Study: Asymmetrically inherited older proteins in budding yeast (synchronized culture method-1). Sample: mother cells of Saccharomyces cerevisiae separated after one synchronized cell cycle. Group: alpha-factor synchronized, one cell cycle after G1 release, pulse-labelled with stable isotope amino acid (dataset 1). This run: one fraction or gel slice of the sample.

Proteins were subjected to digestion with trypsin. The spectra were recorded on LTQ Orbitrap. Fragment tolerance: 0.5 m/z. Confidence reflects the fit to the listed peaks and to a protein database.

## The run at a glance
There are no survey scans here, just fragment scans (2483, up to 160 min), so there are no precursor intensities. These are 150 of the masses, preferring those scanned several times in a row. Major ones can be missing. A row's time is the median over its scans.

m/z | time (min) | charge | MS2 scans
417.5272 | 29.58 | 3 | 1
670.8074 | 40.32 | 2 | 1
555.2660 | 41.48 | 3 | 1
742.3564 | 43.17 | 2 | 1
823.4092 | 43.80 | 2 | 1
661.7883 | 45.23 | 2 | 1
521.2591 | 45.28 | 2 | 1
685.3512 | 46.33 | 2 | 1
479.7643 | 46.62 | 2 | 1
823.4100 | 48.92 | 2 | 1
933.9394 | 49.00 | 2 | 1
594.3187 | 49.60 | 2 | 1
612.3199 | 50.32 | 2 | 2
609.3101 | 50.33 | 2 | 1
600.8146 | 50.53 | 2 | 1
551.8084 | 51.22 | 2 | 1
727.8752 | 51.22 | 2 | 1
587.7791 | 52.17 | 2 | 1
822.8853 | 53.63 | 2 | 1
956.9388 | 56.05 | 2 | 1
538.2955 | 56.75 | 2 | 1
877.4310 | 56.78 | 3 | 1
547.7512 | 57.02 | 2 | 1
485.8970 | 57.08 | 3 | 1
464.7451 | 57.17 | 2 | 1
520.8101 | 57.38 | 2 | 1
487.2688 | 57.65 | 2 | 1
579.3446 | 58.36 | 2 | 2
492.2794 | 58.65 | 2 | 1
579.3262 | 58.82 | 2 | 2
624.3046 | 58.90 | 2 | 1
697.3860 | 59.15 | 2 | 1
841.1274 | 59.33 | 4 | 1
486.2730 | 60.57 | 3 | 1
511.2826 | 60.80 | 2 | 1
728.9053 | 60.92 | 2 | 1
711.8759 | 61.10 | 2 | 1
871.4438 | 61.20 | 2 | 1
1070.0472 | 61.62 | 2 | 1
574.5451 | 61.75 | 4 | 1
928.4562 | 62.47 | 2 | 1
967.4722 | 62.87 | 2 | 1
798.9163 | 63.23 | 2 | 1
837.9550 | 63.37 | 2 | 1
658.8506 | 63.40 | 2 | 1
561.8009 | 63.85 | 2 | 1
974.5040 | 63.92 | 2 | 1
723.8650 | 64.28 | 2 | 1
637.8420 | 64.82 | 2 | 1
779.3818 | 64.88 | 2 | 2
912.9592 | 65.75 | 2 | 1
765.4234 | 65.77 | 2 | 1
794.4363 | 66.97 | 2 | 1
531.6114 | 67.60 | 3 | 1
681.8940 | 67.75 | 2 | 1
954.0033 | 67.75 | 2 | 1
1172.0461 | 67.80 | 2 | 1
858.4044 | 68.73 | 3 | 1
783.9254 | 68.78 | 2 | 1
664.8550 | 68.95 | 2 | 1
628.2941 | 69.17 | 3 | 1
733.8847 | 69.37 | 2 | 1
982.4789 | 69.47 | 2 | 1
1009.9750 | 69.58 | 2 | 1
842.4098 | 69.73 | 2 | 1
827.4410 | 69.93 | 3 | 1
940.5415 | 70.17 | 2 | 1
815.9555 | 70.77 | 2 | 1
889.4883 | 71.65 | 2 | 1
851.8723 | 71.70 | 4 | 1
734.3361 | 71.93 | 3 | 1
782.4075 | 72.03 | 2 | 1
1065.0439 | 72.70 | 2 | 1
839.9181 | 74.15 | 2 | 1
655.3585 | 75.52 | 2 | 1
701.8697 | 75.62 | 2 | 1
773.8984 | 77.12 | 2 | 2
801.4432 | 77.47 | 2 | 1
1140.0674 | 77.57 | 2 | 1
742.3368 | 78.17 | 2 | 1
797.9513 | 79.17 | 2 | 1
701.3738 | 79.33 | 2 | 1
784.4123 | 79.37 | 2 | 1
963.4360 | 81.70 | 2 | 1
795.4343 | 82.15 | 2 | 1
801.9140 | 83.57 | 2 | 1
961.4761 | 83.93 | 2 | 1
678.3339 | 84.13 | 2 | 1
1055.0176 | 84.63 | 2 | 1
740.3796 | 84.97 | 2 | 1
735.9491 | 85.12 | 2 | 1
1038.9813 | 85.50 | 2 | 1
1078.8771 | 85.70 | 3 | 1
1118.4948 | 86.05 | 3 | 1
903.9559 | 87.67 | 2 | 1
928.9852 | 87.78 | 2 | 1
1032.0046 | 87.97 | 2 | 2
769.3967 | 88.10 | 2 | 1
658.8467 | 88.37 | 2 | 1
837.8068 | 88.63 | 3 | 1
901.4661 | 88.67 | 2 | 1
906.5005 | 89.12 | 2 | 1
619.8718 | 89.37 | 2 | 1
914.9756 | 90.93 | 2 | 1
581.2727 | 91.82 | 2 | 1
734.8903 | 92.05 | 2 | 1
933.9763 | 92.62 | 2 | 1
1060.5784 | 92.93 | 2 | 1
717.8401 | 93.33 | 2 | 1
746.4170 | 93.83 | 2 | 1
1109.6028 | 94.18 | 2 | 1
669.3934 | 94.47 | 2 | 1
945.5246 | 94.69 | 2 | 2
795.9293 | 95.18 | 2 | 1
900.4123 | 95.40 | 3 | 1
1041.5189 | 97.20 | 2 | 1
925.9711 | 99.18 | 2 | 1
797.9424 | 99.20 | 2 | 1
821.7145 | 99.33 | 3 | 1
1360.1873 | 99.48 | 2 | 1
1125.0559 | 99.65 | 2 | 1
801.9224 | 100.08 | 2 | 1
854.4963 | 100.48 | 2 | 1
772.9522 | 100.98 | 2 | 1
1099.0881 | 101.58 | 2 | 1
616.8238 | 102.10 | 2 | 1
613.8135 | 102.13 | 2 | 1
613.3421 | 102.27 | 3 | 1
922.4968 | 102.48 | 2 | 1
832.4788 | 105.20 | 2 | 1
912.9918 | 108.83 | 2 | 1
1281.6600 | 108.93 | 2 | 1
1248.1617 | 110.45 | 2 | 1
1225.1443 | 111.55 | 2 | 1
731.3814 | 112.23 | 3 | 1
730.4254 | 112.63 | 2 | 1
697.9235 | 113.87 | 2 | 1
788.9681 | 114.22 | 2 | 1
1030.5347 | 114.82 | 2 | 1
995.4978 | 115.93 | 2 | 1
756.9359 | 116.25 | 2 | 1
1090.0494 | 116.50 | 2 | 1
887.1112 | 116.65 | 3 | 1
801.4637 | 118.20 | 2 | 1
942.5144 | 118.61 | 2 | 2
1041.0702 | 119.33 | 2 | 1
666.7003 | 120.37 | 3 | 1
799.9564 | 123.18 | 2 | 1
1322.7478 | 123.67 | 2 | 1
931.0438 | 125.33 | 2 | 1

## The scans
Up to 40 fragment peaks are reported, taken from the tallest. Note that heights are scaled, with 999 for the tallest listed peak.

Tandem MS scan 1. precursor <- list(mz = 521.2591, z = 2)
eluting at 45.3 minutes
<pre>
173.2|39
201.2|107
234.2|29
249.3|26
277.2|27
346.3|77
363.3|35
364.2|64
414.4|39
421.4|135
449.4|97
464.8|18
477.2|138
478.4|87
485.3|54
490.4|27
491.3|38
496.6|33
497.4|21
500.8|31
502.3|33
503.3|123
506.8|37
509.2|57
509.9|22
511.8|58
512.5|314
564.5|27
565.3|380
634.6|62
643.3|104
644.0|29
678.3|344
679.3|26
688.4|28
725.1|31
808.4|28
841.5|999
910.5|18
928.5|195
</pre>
Assignments: y7 (841.5) | y5 (565.3) | y6 (678.3) | p-H2O 2+ (512.5) | y8 (928.5) | b4 (477.2) | y7 2+ (421.4) | b2 (201.2) | a4 (449.4) | b3 (364.2) | a2 (173.2) | y3 (363.3) | y2 (234.2) | b7 (808.4) | b6 (679.3) | y8-H2O (910.5)
Assignment: ISYISDESK
Confidence: secure

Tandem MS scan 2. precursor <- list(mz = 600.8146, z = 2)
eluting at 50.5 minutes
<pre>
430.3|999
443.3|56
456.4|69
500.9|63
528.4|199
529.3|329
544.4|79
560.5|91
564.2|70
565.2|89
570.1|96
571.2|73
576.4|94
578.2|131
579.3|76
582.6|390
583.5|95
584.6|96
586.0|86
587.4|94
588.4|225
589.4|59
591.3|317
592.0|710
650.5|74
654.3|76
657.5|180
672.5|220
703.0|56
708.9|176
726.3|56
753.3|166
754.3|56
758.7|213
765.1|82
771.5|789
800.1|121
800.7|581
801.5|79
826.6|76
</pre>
Assignments: y4 (430.3) | b7 (771.5) | p-H2O 2+ (592.0) | y5 (529.3) | b6 (672.5) | y7 (758.7) | y6 (657.5) | b7-H2O (753.3) | b5 (544.4) | b6-H2O (654.3) | y9 2+ (500.9) | b4 (443.3)
Assignment: AEELTQVPSAR
Confidence: secure

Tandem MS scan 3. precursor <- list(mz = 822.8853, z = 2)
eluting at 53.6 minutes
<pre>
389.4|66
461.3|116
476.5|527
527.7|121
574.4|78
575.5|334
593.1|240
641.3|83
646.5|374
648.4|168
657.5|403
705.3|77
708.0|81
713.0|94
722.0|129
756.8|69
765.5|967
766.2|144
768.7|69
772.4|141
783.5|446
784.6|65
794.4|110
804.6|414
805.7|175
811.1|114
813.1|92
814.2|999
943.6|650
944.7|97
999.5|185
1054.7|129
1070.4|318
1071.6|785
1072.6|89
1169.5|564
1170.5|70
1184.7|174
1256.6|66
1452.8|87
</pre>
Assignments: p-H2O 2+ (814.2) | y13 2+ (765.5) | y9 (1071.6) | y8 (943.6) | b10 (1169.5) | y4 (476.5) | y7 (783.5) | y11 2+ (657.5) | y6 (646.5) | y5 (575.5) | b9 (1070.4) | y10 2+ (593.1) | b8 (999.5) | y10 (1184.7) | y11-H2O 2+ (648.4) | y12 2+ (722.0) | y9-NH3 (1054.7) | b4 (461.3) | y8 isotope (944.7) | y12-H2O 2+ (713.0) | y9 isotope (1072.6) | b13-H2O (1452.8) | b5 (574.4) | b10 isotope (1170.5) | b11 (1256.6) | y3 (389.4) | y7 isotope (784.6)
Assignment: DSEEIQC[Carbamidomethyl]HAVSTLR
Confidence: secure

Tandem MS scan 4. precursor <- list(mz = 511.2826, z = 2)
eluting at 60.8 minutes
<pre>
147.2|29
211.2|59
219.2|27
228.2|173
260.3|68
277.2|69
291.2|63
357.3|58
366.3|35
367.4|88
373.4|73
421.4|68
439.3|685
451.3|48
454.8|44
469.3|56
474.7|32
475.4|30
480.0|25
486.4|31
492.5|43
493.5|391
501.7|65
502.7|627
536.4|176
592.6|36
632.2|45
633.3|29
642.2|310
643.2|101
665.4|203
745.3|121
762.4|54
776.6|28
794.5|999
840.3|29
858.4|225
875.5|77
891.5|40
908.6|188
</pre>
Assignments: y6 (794.5) | p-H2O 2+ (502.7) | b7-NH3 (858.4) | y5 (665.4) | y7 (908.6) | y4 (536.4) | b2 (228.2) | b6-NH3 (745.3) | b7 (875.5) | y3 (373.4) | y2 (260.3) | b2-NH3 (211.2) | b3 (357.3) | b4-NH3 (469.3) | b6 (762.4) | b5-NH3 (632.2) | y7 2+ (454.8) | y7-NH3 (891.5) | b4 (486.4) | y1 (147.2) | y6-H2O (776.6)
Assignment: LNEEYLIK
Confidence: secure

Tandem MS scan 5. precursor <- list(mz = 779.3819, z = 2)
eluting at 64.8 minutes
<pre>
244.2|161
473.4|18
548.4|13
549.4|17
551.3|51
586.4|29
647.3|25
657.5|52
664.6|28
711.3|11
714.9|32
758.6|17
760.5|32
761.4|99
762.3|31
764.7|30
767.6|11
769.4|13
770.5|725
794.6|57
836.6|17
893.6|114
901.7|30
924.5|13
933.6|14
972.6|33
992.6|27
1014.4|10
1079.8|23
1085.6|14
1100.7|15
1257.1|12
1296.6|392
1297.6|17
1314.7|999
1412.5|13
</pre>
Assignments: b12 (1314.7) | p-H2O 2+ (770.5) | b12-H2O (1296.6) | y2 (244.2) | y8 (893.6) | y7 (794.6) | y6 (657.5) | b9 (972.6) | y13 2+ (714.9) | b8 (901.7) | y5 (586.4) | y9 (992.6) | b6-H2O (647.3) | y10 (1079.8) | y4 (473.4) | b10 (1085.6)
Assignment: EGYESVVHALNDPK
Confidence: secure

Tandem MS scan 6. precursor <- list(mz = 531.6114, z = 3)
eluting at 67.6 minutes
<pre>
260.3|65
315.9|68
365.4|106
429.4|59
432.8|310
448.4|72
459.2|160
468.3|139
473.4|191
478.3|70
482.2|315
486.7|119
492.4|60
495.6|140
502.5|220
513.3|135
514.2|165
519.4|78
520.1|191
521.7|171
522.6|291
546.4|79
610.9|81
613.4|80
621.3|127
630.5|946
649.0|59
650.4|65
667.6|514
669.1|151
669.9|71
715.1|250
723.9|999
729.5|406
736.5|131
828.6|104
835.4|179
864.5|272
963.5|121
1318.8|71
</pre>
Assignments: b12 2+ (723.9) | y5 (630.5) | b11 2+ (667.6) | y6 (729.5) | b8 2+ (482.2) | b7 2+ (432.8) | b7 (864.5) | b12-H2O 2+ (715.1) | y4 (502.5) | b8-H2O 2+ (473.4) | b6 (736.5) | b5 (621.3) | b8 (963.5) | y8 2+ (486.7) | y6 2+ (365.4) | b10 2+ (610.9) | y5-NH3 (613.4) | b9 2+ (546.4) | y5 2+ (315.9) | y2 (260.3) | b4 (492.4) | y7 2+ (429.4)
Assignment: KYAEEDQVQELLK
Confidence: secure

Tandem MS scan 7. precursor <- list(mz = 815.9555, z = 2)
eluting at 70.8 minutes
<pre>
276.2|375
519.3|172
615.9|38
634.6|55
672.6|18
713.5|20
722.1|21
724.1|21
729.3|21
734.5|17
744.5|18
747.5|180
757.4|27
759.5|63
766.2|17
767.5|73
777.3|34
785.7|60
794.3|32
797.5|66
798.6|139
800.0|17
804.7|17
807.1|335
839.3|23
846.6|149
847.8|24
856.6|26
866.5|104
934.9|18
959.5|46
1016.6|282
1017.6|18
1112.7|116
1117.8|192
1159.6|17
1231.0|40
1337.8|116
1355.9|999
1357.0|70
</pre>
Assignments: b13 (1355.9) | y2 (276.2) | p-H2O 2+ (807.1) | y9 (1016.6) | y10 (1117.8) | y6 (747.5) | y4 (519.3) | y7 (846.6) | b11 (1112.7) | b13-H2O (1337.8) | b9-H2O (866.5) | b8-H2O (767.5) | b13 isotope (1357.0) | y14 2+ (759.5) | b8 (785.7) | y5 (634.6) | y8 (959.5) | y11 (1231.0) | y11 2+ (615.9) | a9 (856.6) | y7 isotope (847.8) | y13-H2O 2+ (722.1) | b7 (672.6) | y9 isotope (1017.6)
Assignment: IGTELTGLVIDKDTR
Confidence: secure

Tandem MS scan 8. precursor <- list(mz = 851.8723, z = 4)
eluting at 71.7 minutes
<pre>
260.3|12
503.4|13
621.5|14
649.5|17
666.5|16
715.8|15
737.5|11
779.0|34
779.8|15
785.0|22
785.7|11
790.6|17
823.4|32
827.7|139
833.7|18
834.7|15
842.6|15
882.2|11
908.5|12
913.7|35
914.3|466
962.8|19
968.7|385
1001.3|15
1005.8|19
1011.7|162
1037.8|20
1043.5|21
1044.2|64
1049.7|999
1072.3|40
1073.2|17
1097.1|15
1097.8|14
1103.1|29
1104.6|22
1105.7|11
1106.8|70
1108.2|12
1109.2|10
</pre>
Assignments: y18 2+ (1072.3) | y9 (1104.6) | y9 isotope (1105.7)
Assignment: VC[Carbamidomethyl]NEYPNC[Carbamidomethyl]PKPPGTC[Carbamidomethyl]EFLHPNEDEELMK
Confidence: probable

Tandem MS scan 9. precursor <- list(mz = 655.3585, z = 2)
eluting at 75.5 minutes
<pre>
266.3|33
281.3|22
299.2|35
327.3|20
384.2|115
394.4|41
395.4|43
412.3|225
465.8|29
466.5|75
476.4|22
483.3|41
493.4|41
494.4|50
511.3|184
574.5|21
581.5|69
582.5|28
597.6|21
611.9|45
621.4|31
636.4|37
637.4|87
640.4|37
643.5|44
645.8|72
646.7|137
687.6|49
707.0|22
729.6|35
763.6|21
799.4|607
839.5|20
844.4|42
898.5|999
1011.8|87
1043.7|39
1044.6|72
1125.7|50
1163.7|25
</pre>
Assignments: y8 (898.5) | y7 (799.4) | b4 (412.3) | b5 (511.3) | p-H2O 2+ (646.7) | a4 (384.2) | y9 (1011.8) | y4 (466.5) | b10 (1044.6) | y5 (581.5) | b5-NH3 (494.4) | y10 (1125.7) | y11 2+ (611.9) | y3 (395.4) | b8 (844.4) | b4-H2O (394.4) | a5 (483.3) | b5-H2O (493.4) | b6-H2O (640.4) | b7 (729.6) | b3 (299.2) | y2 (266.3) | y5 isotope (582.5) | b3-H2O (281.3)
Assignment: SPNIVFADAELK[Label:13C(6)]
Confidence: secure

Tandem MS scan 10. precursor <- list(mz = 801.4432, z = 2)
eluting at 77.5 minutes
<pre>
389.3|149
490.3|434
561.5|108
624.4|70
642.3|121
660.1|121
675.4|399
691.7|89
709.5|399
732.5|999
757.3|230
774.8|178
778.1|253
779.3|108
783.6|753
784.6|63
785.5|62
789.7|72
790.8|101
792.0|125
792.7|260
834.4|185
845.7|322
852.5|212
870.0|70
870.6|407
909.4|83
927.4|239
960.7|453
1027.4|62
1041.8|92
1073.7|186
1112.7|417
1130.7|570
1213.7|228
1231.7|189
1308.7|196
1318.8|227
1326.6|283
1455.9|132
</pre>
Assignments: y7 (732.5) | y11 (1130.7) | y9 (960.7) | y4 (490.3) | b12 (1112.7) | b9 (870.6) | y6 (675.4) | y14 2+ (709.5) | y8 (845.7) | p-H2O 2+ (792.7) | b13 (1213.7) | y13 (1318.8) | y12 (1231.7) | y10 (1073.7) | y3 (389.3) | b15 (1455.9) | y13 2+ (660.1) | b7 (642.3) | y5 (561.5) | b11 (1041.8) | b7-H2O (624.4)
Assignment: AIVSTGLDLGNATIEK
Confidence: secure

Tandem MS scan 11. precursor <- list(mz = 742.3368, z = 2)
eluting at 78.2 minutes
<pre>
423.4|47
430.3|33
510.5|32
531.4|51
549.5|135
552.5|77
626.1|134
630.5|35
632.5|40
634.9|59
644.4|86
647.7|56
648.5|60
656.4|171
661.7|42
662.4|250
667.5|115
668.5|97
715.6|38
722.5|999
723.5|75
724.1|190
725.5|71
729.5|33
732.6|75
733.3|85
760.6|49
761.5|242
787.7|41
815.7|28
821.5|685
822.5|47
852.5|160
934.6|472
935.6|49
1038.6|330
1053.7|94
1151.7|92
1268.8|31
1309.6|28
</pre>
Assignments: y8 (1038.6) | y10 2+ (656.4) | y7 (852.5) | y5 (667.5) | y9 (1151.7) | p-H2O 2+ (733.3) | y4 (552.5) | y3 (423.4) | b5 (632.5) | b6-NH3 (729.5) | b11 (1309.6)
Assignment: TAC[Carbamidomethyl]IWNADEFTR
Confidence: secure

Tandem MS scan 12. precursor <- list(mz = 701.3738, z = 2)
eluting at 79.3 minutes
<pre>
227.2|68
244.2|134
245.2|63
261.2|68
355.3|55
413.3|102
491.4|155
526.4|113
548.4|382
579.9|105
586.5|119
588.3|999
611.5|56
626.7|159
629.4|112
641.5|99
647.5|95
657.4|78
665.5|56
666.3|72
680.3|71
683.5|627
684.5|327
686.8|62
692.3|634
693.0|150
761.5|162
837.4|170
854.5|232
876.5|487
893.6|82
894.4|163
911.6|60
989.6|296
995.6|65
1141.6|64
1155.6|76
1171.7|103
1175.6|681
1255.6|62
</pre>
Assignments: y10 2+ (588.3) | y10 (1175.6) | p-H2O 2+ (692.3) | y8 (876.5) | y5 (548.4) | y9 (989.6) | b7 (854.5) | y7 (761.5) | y4 (491.4) | y2-NH3 (244.2) | b4 (526.4) | y6-H2O (629.4) | b3 (413.3) | b5 (641.5) | y6 (647.5) | b8-H2O (893.6) | y2 (261.2) | b2 (227.2) | b9-NH3 (995.6) | b10 (1141.6) | b11 (1255.6) | b8 (911.6)
Assignment: IIWLDNVGTENK
Confidence: secure

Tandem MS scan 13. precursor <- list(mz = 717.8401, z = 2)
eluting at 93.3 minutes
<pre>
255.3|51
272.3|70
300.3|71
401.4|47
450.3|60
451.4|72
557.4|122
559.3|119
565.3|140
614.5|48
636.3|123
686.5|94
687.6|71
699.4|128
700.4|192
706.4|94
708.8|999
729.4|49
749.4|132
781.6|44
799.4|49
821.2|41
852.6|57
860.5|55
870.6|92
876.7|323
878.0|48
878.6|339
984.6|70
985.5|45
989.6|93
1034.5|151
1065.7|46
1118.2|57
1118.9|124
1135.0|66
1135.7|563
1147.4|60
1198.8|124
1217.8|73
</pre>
Assignments: p-H2O 2+ (708.8) | y6 (876.7) | y8 (1118.9) | b5 (559.3) | b6 (706.4) | y7 (989.6) | y9 (1217.8) | y3 (451.4) | b3-NH3 (300.3) | b8 (984.6) | y5 (729.4) | y4 (614.5) | b8 isotope (985.5)
Assignment: GC[Carbamidomethyl]VEIFDYYLR
Confidence: secure

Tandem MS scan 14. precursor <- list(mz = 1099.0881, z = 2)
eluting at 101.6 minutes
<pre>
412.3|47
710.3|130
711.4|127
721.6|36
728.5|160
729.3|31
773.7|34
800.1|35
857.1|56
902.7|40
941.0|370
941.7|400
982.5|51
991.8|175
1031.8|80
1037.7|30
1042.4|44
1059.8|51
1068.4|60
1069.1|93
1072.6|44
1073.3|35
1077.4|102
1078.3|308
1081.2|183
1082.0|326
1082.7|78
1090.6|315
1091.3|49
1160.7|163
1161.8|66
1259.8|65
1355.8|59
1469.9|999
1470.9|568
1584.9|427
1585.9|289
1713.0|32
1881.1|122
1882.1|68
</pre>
Assignments: y13 (1469.9) | y13 isotope (1470.9) | y14 (1584.9) | y17 2+ (941.0) | p-H2O 2+ (1090.6) | y14 isotope (1585.9) | y18 2+ (991.8) | y10 (1160.7) | b7 (728.5) | b7-H2O (710.3) | y17 (1881.1) | y9 (1031.8) | y17 isotope (1882.1) | y10 isotope (1161.8) | y11 (1259.8) | y12-NH3 (1355.8) | y15 2+ (857.1) | y18-H2O 2+ (982.5) | y19 2+ (1042.4) | y8 (902.7) | y7 (773.7) | y15 (1713.0) | b7 isotope (729.3) | b10 (1037.7)
Assignment: NTTPAKDPLVEEELTALLSR
Confidence: secure

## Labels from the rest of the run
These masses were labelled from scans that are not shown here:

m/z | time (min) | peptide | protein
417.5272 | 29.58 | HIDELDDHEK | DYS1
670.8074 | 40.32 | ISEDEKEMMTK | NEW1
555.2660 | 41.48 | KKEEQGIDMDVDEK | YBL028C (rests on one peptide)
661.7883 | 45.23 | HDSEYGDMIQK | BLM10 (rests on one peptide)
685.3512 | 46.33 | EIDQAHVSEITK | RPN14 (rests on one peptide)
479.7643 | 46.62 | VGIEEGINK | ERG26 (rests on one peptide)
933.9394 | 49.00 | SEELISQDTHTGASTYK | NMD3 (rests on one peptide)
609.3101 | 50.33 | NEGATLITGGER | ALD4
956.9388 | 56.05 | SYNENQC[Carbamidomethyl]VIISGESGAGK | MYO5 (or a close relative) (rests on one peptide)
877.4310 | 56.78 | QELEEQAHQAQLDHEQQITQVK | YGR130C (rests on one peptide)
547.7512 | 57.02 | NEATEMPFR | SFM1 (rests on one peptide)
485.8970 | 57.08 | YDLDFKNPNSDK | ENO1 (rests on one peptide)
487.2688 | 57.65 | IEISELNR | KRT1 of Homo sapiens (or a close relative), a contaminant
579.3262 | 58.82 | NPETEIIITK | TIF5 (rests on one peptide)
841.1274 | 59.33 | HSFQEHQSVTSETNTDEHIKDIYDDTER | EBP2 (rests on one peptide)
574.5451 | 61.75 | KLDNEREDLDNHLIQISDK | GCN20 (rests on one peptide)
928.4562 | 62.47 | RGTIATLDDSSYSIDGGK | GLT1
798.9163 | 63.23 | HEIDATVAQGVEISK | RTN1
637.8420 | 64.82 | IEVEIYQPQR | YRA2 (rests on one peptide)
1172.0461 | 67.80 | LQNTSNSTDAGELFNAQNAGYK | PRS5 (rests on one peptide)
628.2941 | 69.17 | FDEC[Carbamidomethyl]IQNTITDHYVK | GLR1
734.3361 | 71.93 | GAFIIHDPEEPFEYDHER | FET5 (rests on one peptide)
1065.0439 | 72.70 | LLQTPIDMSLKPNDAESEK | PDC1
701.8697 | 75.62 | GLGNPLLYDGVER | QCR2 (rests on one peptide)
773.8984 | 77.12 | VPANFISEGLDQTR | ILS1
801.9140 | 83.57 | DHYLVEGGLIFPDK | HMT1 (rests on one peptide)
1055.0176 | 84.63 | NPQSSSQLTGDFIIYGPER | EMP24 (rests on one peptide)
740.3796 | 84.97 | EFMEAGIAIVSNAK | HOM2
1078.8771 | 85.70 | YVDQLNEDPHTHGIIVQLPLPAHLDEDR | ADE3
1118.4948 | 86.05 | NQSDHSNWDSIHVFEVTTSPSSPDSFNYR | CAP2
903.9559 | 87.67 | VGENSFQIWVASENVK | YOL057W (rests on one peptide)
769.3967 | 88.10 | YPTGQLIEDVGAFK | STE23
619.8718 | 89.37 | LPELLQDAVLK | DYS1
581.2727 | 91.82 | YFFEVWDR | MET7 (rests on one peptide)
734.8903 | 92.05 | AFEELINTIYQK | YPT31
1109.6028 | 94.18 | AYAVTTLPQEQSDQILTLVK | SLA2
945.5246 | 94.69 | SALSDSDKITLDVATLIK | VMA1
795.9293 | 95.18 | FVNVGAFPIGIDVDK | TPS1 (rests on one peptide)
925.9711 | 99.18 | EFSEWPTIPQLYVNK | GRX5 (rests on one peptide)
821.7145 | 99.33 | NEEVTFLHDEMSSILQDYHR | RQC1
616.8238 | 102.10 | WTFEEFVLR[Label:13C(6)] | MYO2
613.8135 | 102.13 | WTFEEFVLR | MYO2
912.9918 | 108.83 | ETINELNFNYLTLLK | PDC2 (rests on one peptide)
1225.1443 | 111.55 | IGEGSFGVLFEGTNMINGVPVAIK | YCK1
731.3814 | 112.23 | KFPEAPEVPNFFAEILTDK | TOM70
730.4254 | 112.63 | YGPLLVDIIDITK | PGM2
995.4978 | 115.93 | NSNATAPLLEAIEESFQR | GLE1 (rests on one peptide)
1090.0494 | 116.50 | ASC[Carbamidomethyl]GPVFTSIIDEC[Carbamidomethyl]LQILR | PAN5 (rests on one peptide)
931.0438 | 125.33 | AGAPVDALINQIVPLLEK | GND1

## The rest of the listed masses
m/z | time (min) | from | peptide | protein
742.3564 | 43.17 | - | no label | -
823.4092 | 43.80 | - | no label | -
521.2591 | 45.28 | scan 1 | ISYISDESK | TAL1
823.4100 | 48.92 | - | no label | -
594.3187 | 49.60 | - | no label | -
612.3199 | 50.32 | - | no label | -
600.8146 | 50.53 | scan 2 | AEELTQVPSAR | UBP6
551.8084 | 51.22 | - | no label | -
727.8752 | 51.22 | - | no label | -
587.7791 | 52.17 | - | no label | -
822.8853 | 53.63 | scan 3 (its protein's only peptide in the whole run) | DSEEIQC[Carbamidomethyl]HAVSTLR | VAC8 (rests on one peptide)
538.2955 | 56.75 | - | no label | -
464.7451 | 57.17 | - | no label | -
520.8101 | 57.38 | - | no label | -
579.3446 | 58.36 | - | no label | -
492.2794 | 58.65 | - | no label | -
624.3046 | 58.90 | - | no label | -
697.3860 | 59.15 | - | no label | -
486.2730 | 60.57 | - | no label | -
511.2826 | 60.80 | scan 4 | LNEEYLIK | ACC1
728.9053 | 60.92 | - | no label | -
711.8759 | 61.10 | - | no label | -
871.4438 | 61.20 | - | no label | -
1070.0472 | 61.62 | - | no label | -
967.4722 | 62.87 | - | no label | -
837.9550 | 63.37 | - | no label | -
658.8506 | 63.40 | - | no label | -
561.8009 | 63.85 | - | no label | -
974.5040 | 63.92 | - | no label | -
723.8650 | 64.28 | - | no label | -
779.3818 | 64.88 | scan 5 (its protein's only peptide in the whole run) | EGYESVVHALNDPK | SAC1 (rests on one peptide)
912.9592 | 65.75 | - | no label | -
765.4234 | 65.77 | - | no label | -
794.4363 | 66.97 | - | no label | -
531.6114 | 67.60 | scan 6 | KYAEEDQVQELLK | RPN3
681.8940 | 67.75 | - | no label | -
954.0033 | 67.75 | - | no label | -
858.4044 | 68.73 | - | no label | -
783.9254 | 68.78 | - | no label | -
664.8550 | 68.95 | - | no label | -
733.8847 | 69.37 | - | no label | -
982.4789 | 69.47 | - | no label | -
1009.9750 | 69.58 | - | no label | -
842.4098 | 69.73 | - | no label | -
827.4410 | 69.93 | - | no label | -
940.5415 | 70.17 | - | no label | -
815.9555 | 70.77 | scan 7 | IGTELTGLVIDKDTR | RRP5
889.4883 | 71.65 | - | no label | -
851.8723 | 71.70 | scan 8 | VC[Carbamidomethyl]NEYPNC[Carbamidomethyl]PKPPGTC[Carbamidomethyl]EFLHPNEDEELMK | NAB2
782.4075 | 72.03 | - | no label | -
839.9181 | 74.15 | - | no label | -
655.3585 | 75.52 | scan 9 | SPNIVFADAELK[Label:13C(6)] | ALD4
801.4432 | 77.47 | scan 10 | AIVSTGLDLGNATIEK | PET10
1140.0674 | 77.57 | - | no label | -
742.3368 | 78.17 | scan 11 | TAC[Carbamidomethyl]IWNADEFTR | ARO1
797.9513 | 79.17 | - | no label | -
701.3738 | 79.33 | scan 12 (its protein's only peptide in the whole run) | IIWLDNVGTENK | ENP2 (rests on one peptide)
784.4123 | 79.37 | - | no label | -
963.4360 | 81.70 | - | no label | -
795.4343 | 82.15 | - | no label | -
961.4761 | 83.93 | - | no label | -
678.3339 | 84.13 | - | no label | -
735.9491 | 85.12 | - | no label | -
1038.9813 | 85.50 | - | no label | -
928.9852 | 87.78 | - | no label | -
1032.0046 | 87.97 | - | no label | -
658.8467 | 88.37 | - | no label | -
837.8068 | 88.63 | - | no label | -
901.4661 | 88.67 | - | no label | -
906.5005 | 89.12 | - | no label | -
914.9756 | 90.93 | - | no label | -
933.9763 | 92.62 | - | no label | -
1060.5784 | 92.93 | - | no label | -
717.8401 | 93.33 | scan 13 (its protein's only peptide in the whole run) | GC[Carbamidomethyl]VEIFDYYLR | ERG9 (rests on one peptide)
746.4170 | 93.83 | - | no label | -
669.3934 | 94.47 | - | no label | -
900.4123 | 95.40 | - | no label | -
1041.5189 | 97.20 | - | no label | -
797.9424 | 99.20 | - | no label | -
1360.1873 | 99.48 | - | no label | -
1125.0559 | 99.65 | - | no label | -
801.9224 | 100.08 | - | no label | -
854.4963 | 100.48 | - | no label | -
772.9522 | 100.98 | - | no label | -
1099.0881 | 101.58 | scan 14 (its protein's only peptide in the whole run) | NTTPAKDPLVEEELTALLSR | EMW1 (rests on one peptide)
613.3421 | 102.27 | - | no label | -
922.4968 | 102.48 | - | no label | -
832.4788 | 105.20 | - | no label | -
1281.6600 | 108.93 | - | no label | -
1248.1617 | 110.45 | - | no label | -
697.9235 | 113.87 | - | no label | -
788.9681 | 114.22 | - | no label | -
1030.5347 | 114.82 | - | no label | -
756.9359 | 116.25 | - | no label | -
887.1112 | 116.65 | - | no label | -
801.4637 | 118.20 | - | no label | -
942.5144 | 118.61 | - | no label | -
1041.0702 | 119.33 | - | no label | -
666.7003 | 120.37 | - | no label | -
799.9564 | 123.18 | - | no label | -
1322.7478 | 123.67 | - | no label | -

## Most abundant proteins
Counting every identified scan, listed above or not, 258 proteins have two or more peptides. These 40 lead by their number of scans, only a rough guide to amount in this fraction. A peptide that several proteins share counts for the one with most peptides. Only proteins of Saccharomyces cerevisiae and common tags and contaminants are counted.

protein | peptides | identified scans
Glyceraldehyde-3-phosphate dehydrogenase 2 (TDH2, P00358) | 4 | 41
Heat shock protein SSA1 (SSA1, P10591) | 8 | 39
Pyruvate decarboxylase isozyme 1 (PDC1, P06169) | 8 | 31
Small ribosomal subunit protein uS10 (RPS20, P38701) | 2 | 29
Small ribosomal subunit protein eS8A (RPS8A, P0CX39) | 2 | 28
Glycerol-1-phosphate phosphohydrolase 1 (GPP1, P41277) | 3 | 27
ATP-dependent RNA helicase eIF4A (TIF1, P10081) | 3 | 21
Small ribosomal subunit protein uS3 (RPS3, P05750) | 2 | 16
Enolase 2 (ENO2, P00925) | 2 | 15
Elongation factor 3A (YEF3, P16521) | 7 | 14
Large ribosomal subunit protein uL10 (RPP0, P05317) | 2 | 13
Ribosome-associated molecular chaperone SSB2 (SSB2, P40150) | 4 | 10
Clathrin heavy chain (CHC1, P22137) | 7 | 9
Actin (ACT1, P60010) | 3 | 9
Large ribosomal subunit protein eL14A (RPL14A, P36105) (or a close relative) | 2 | 9
Triosephosphate isomerase (TPI1, P00942) | 5 | 8
Glucose-6-phosphate isomerase (PGI1, P12709) | 5 | 8
6-phosphogluconate dehydrogenase, decarboxylating 1 (GND1, P38720) | 4 | 8
Large ribosomal subunit protein uL13B (RPL16B, P26785) | 3 | 8
Eukaryotic peptide chain release factor subunit 1 (SUP45, P12385) | 6 | 7
Heat shock protein homolog SSE1 (SSE1, P32589) | 6 | 7
V-type proton ATPase catalytic subunit A (VMA1, P17255) | 5 | 7
ATP-dependent RNA helicase DBP2 (DBP2, P24783) | 4 | 7
Isoleucine--tRNA ligase, cytoplasmic (ILS1, P09436) | 4 | 7
Clustered mitochondria protein 1 (CLU1, Q03690) | 6 | 6
Leucine--tRNA ligase, cytoplasmic (CDC60, P26637) | 6 | 6
Keratin, type I cytoskeletal 10 (KRT10, P13645, Homo sapiens), a common contaminant | 6 | 6
Keratin, type II cytoskeletal 1 (KRT1, P04264, Homo sapiens), a common contaminant | 6 | 6
Endoplasmic reticulum chaperone BiP (KAR2, P16474) | 5 | 6
Valine--tRNA ligase, mitochondrial (VAS1, P07806) | 5 | 6
Multifunctional protein URA2 (URA2, P07259) | 5 | 6
Acetyl-CoA carboxylase (ACC1, Q00955) | 4 | 6
Heat shock protein 60, mitochondrial (HSP60, P19882) | 4 | 6
Nuclear localization sequence-binding protein (NSR1, P27476) | 4 | 6
Cell division control protein 48 (CDC48, P25694) | 4 | 6
Heat shock protein SSA2 (SSA2, P10592) | 3 | 6
4-aminobutyrate aminotransferase (UGA1, P17649) | 5 | 5
Putative proline--tRNA ligase YHR020W (YHR020W, P38708) | 5 | 5
5-methyltetrahydropteroyltriglutamate--homocysteine methyltransferase (MET6, P05694) | 5 | 5
Carbamoyl phosphate synthase arginine-specific large chain (CPA2, P03965) | 5 | 5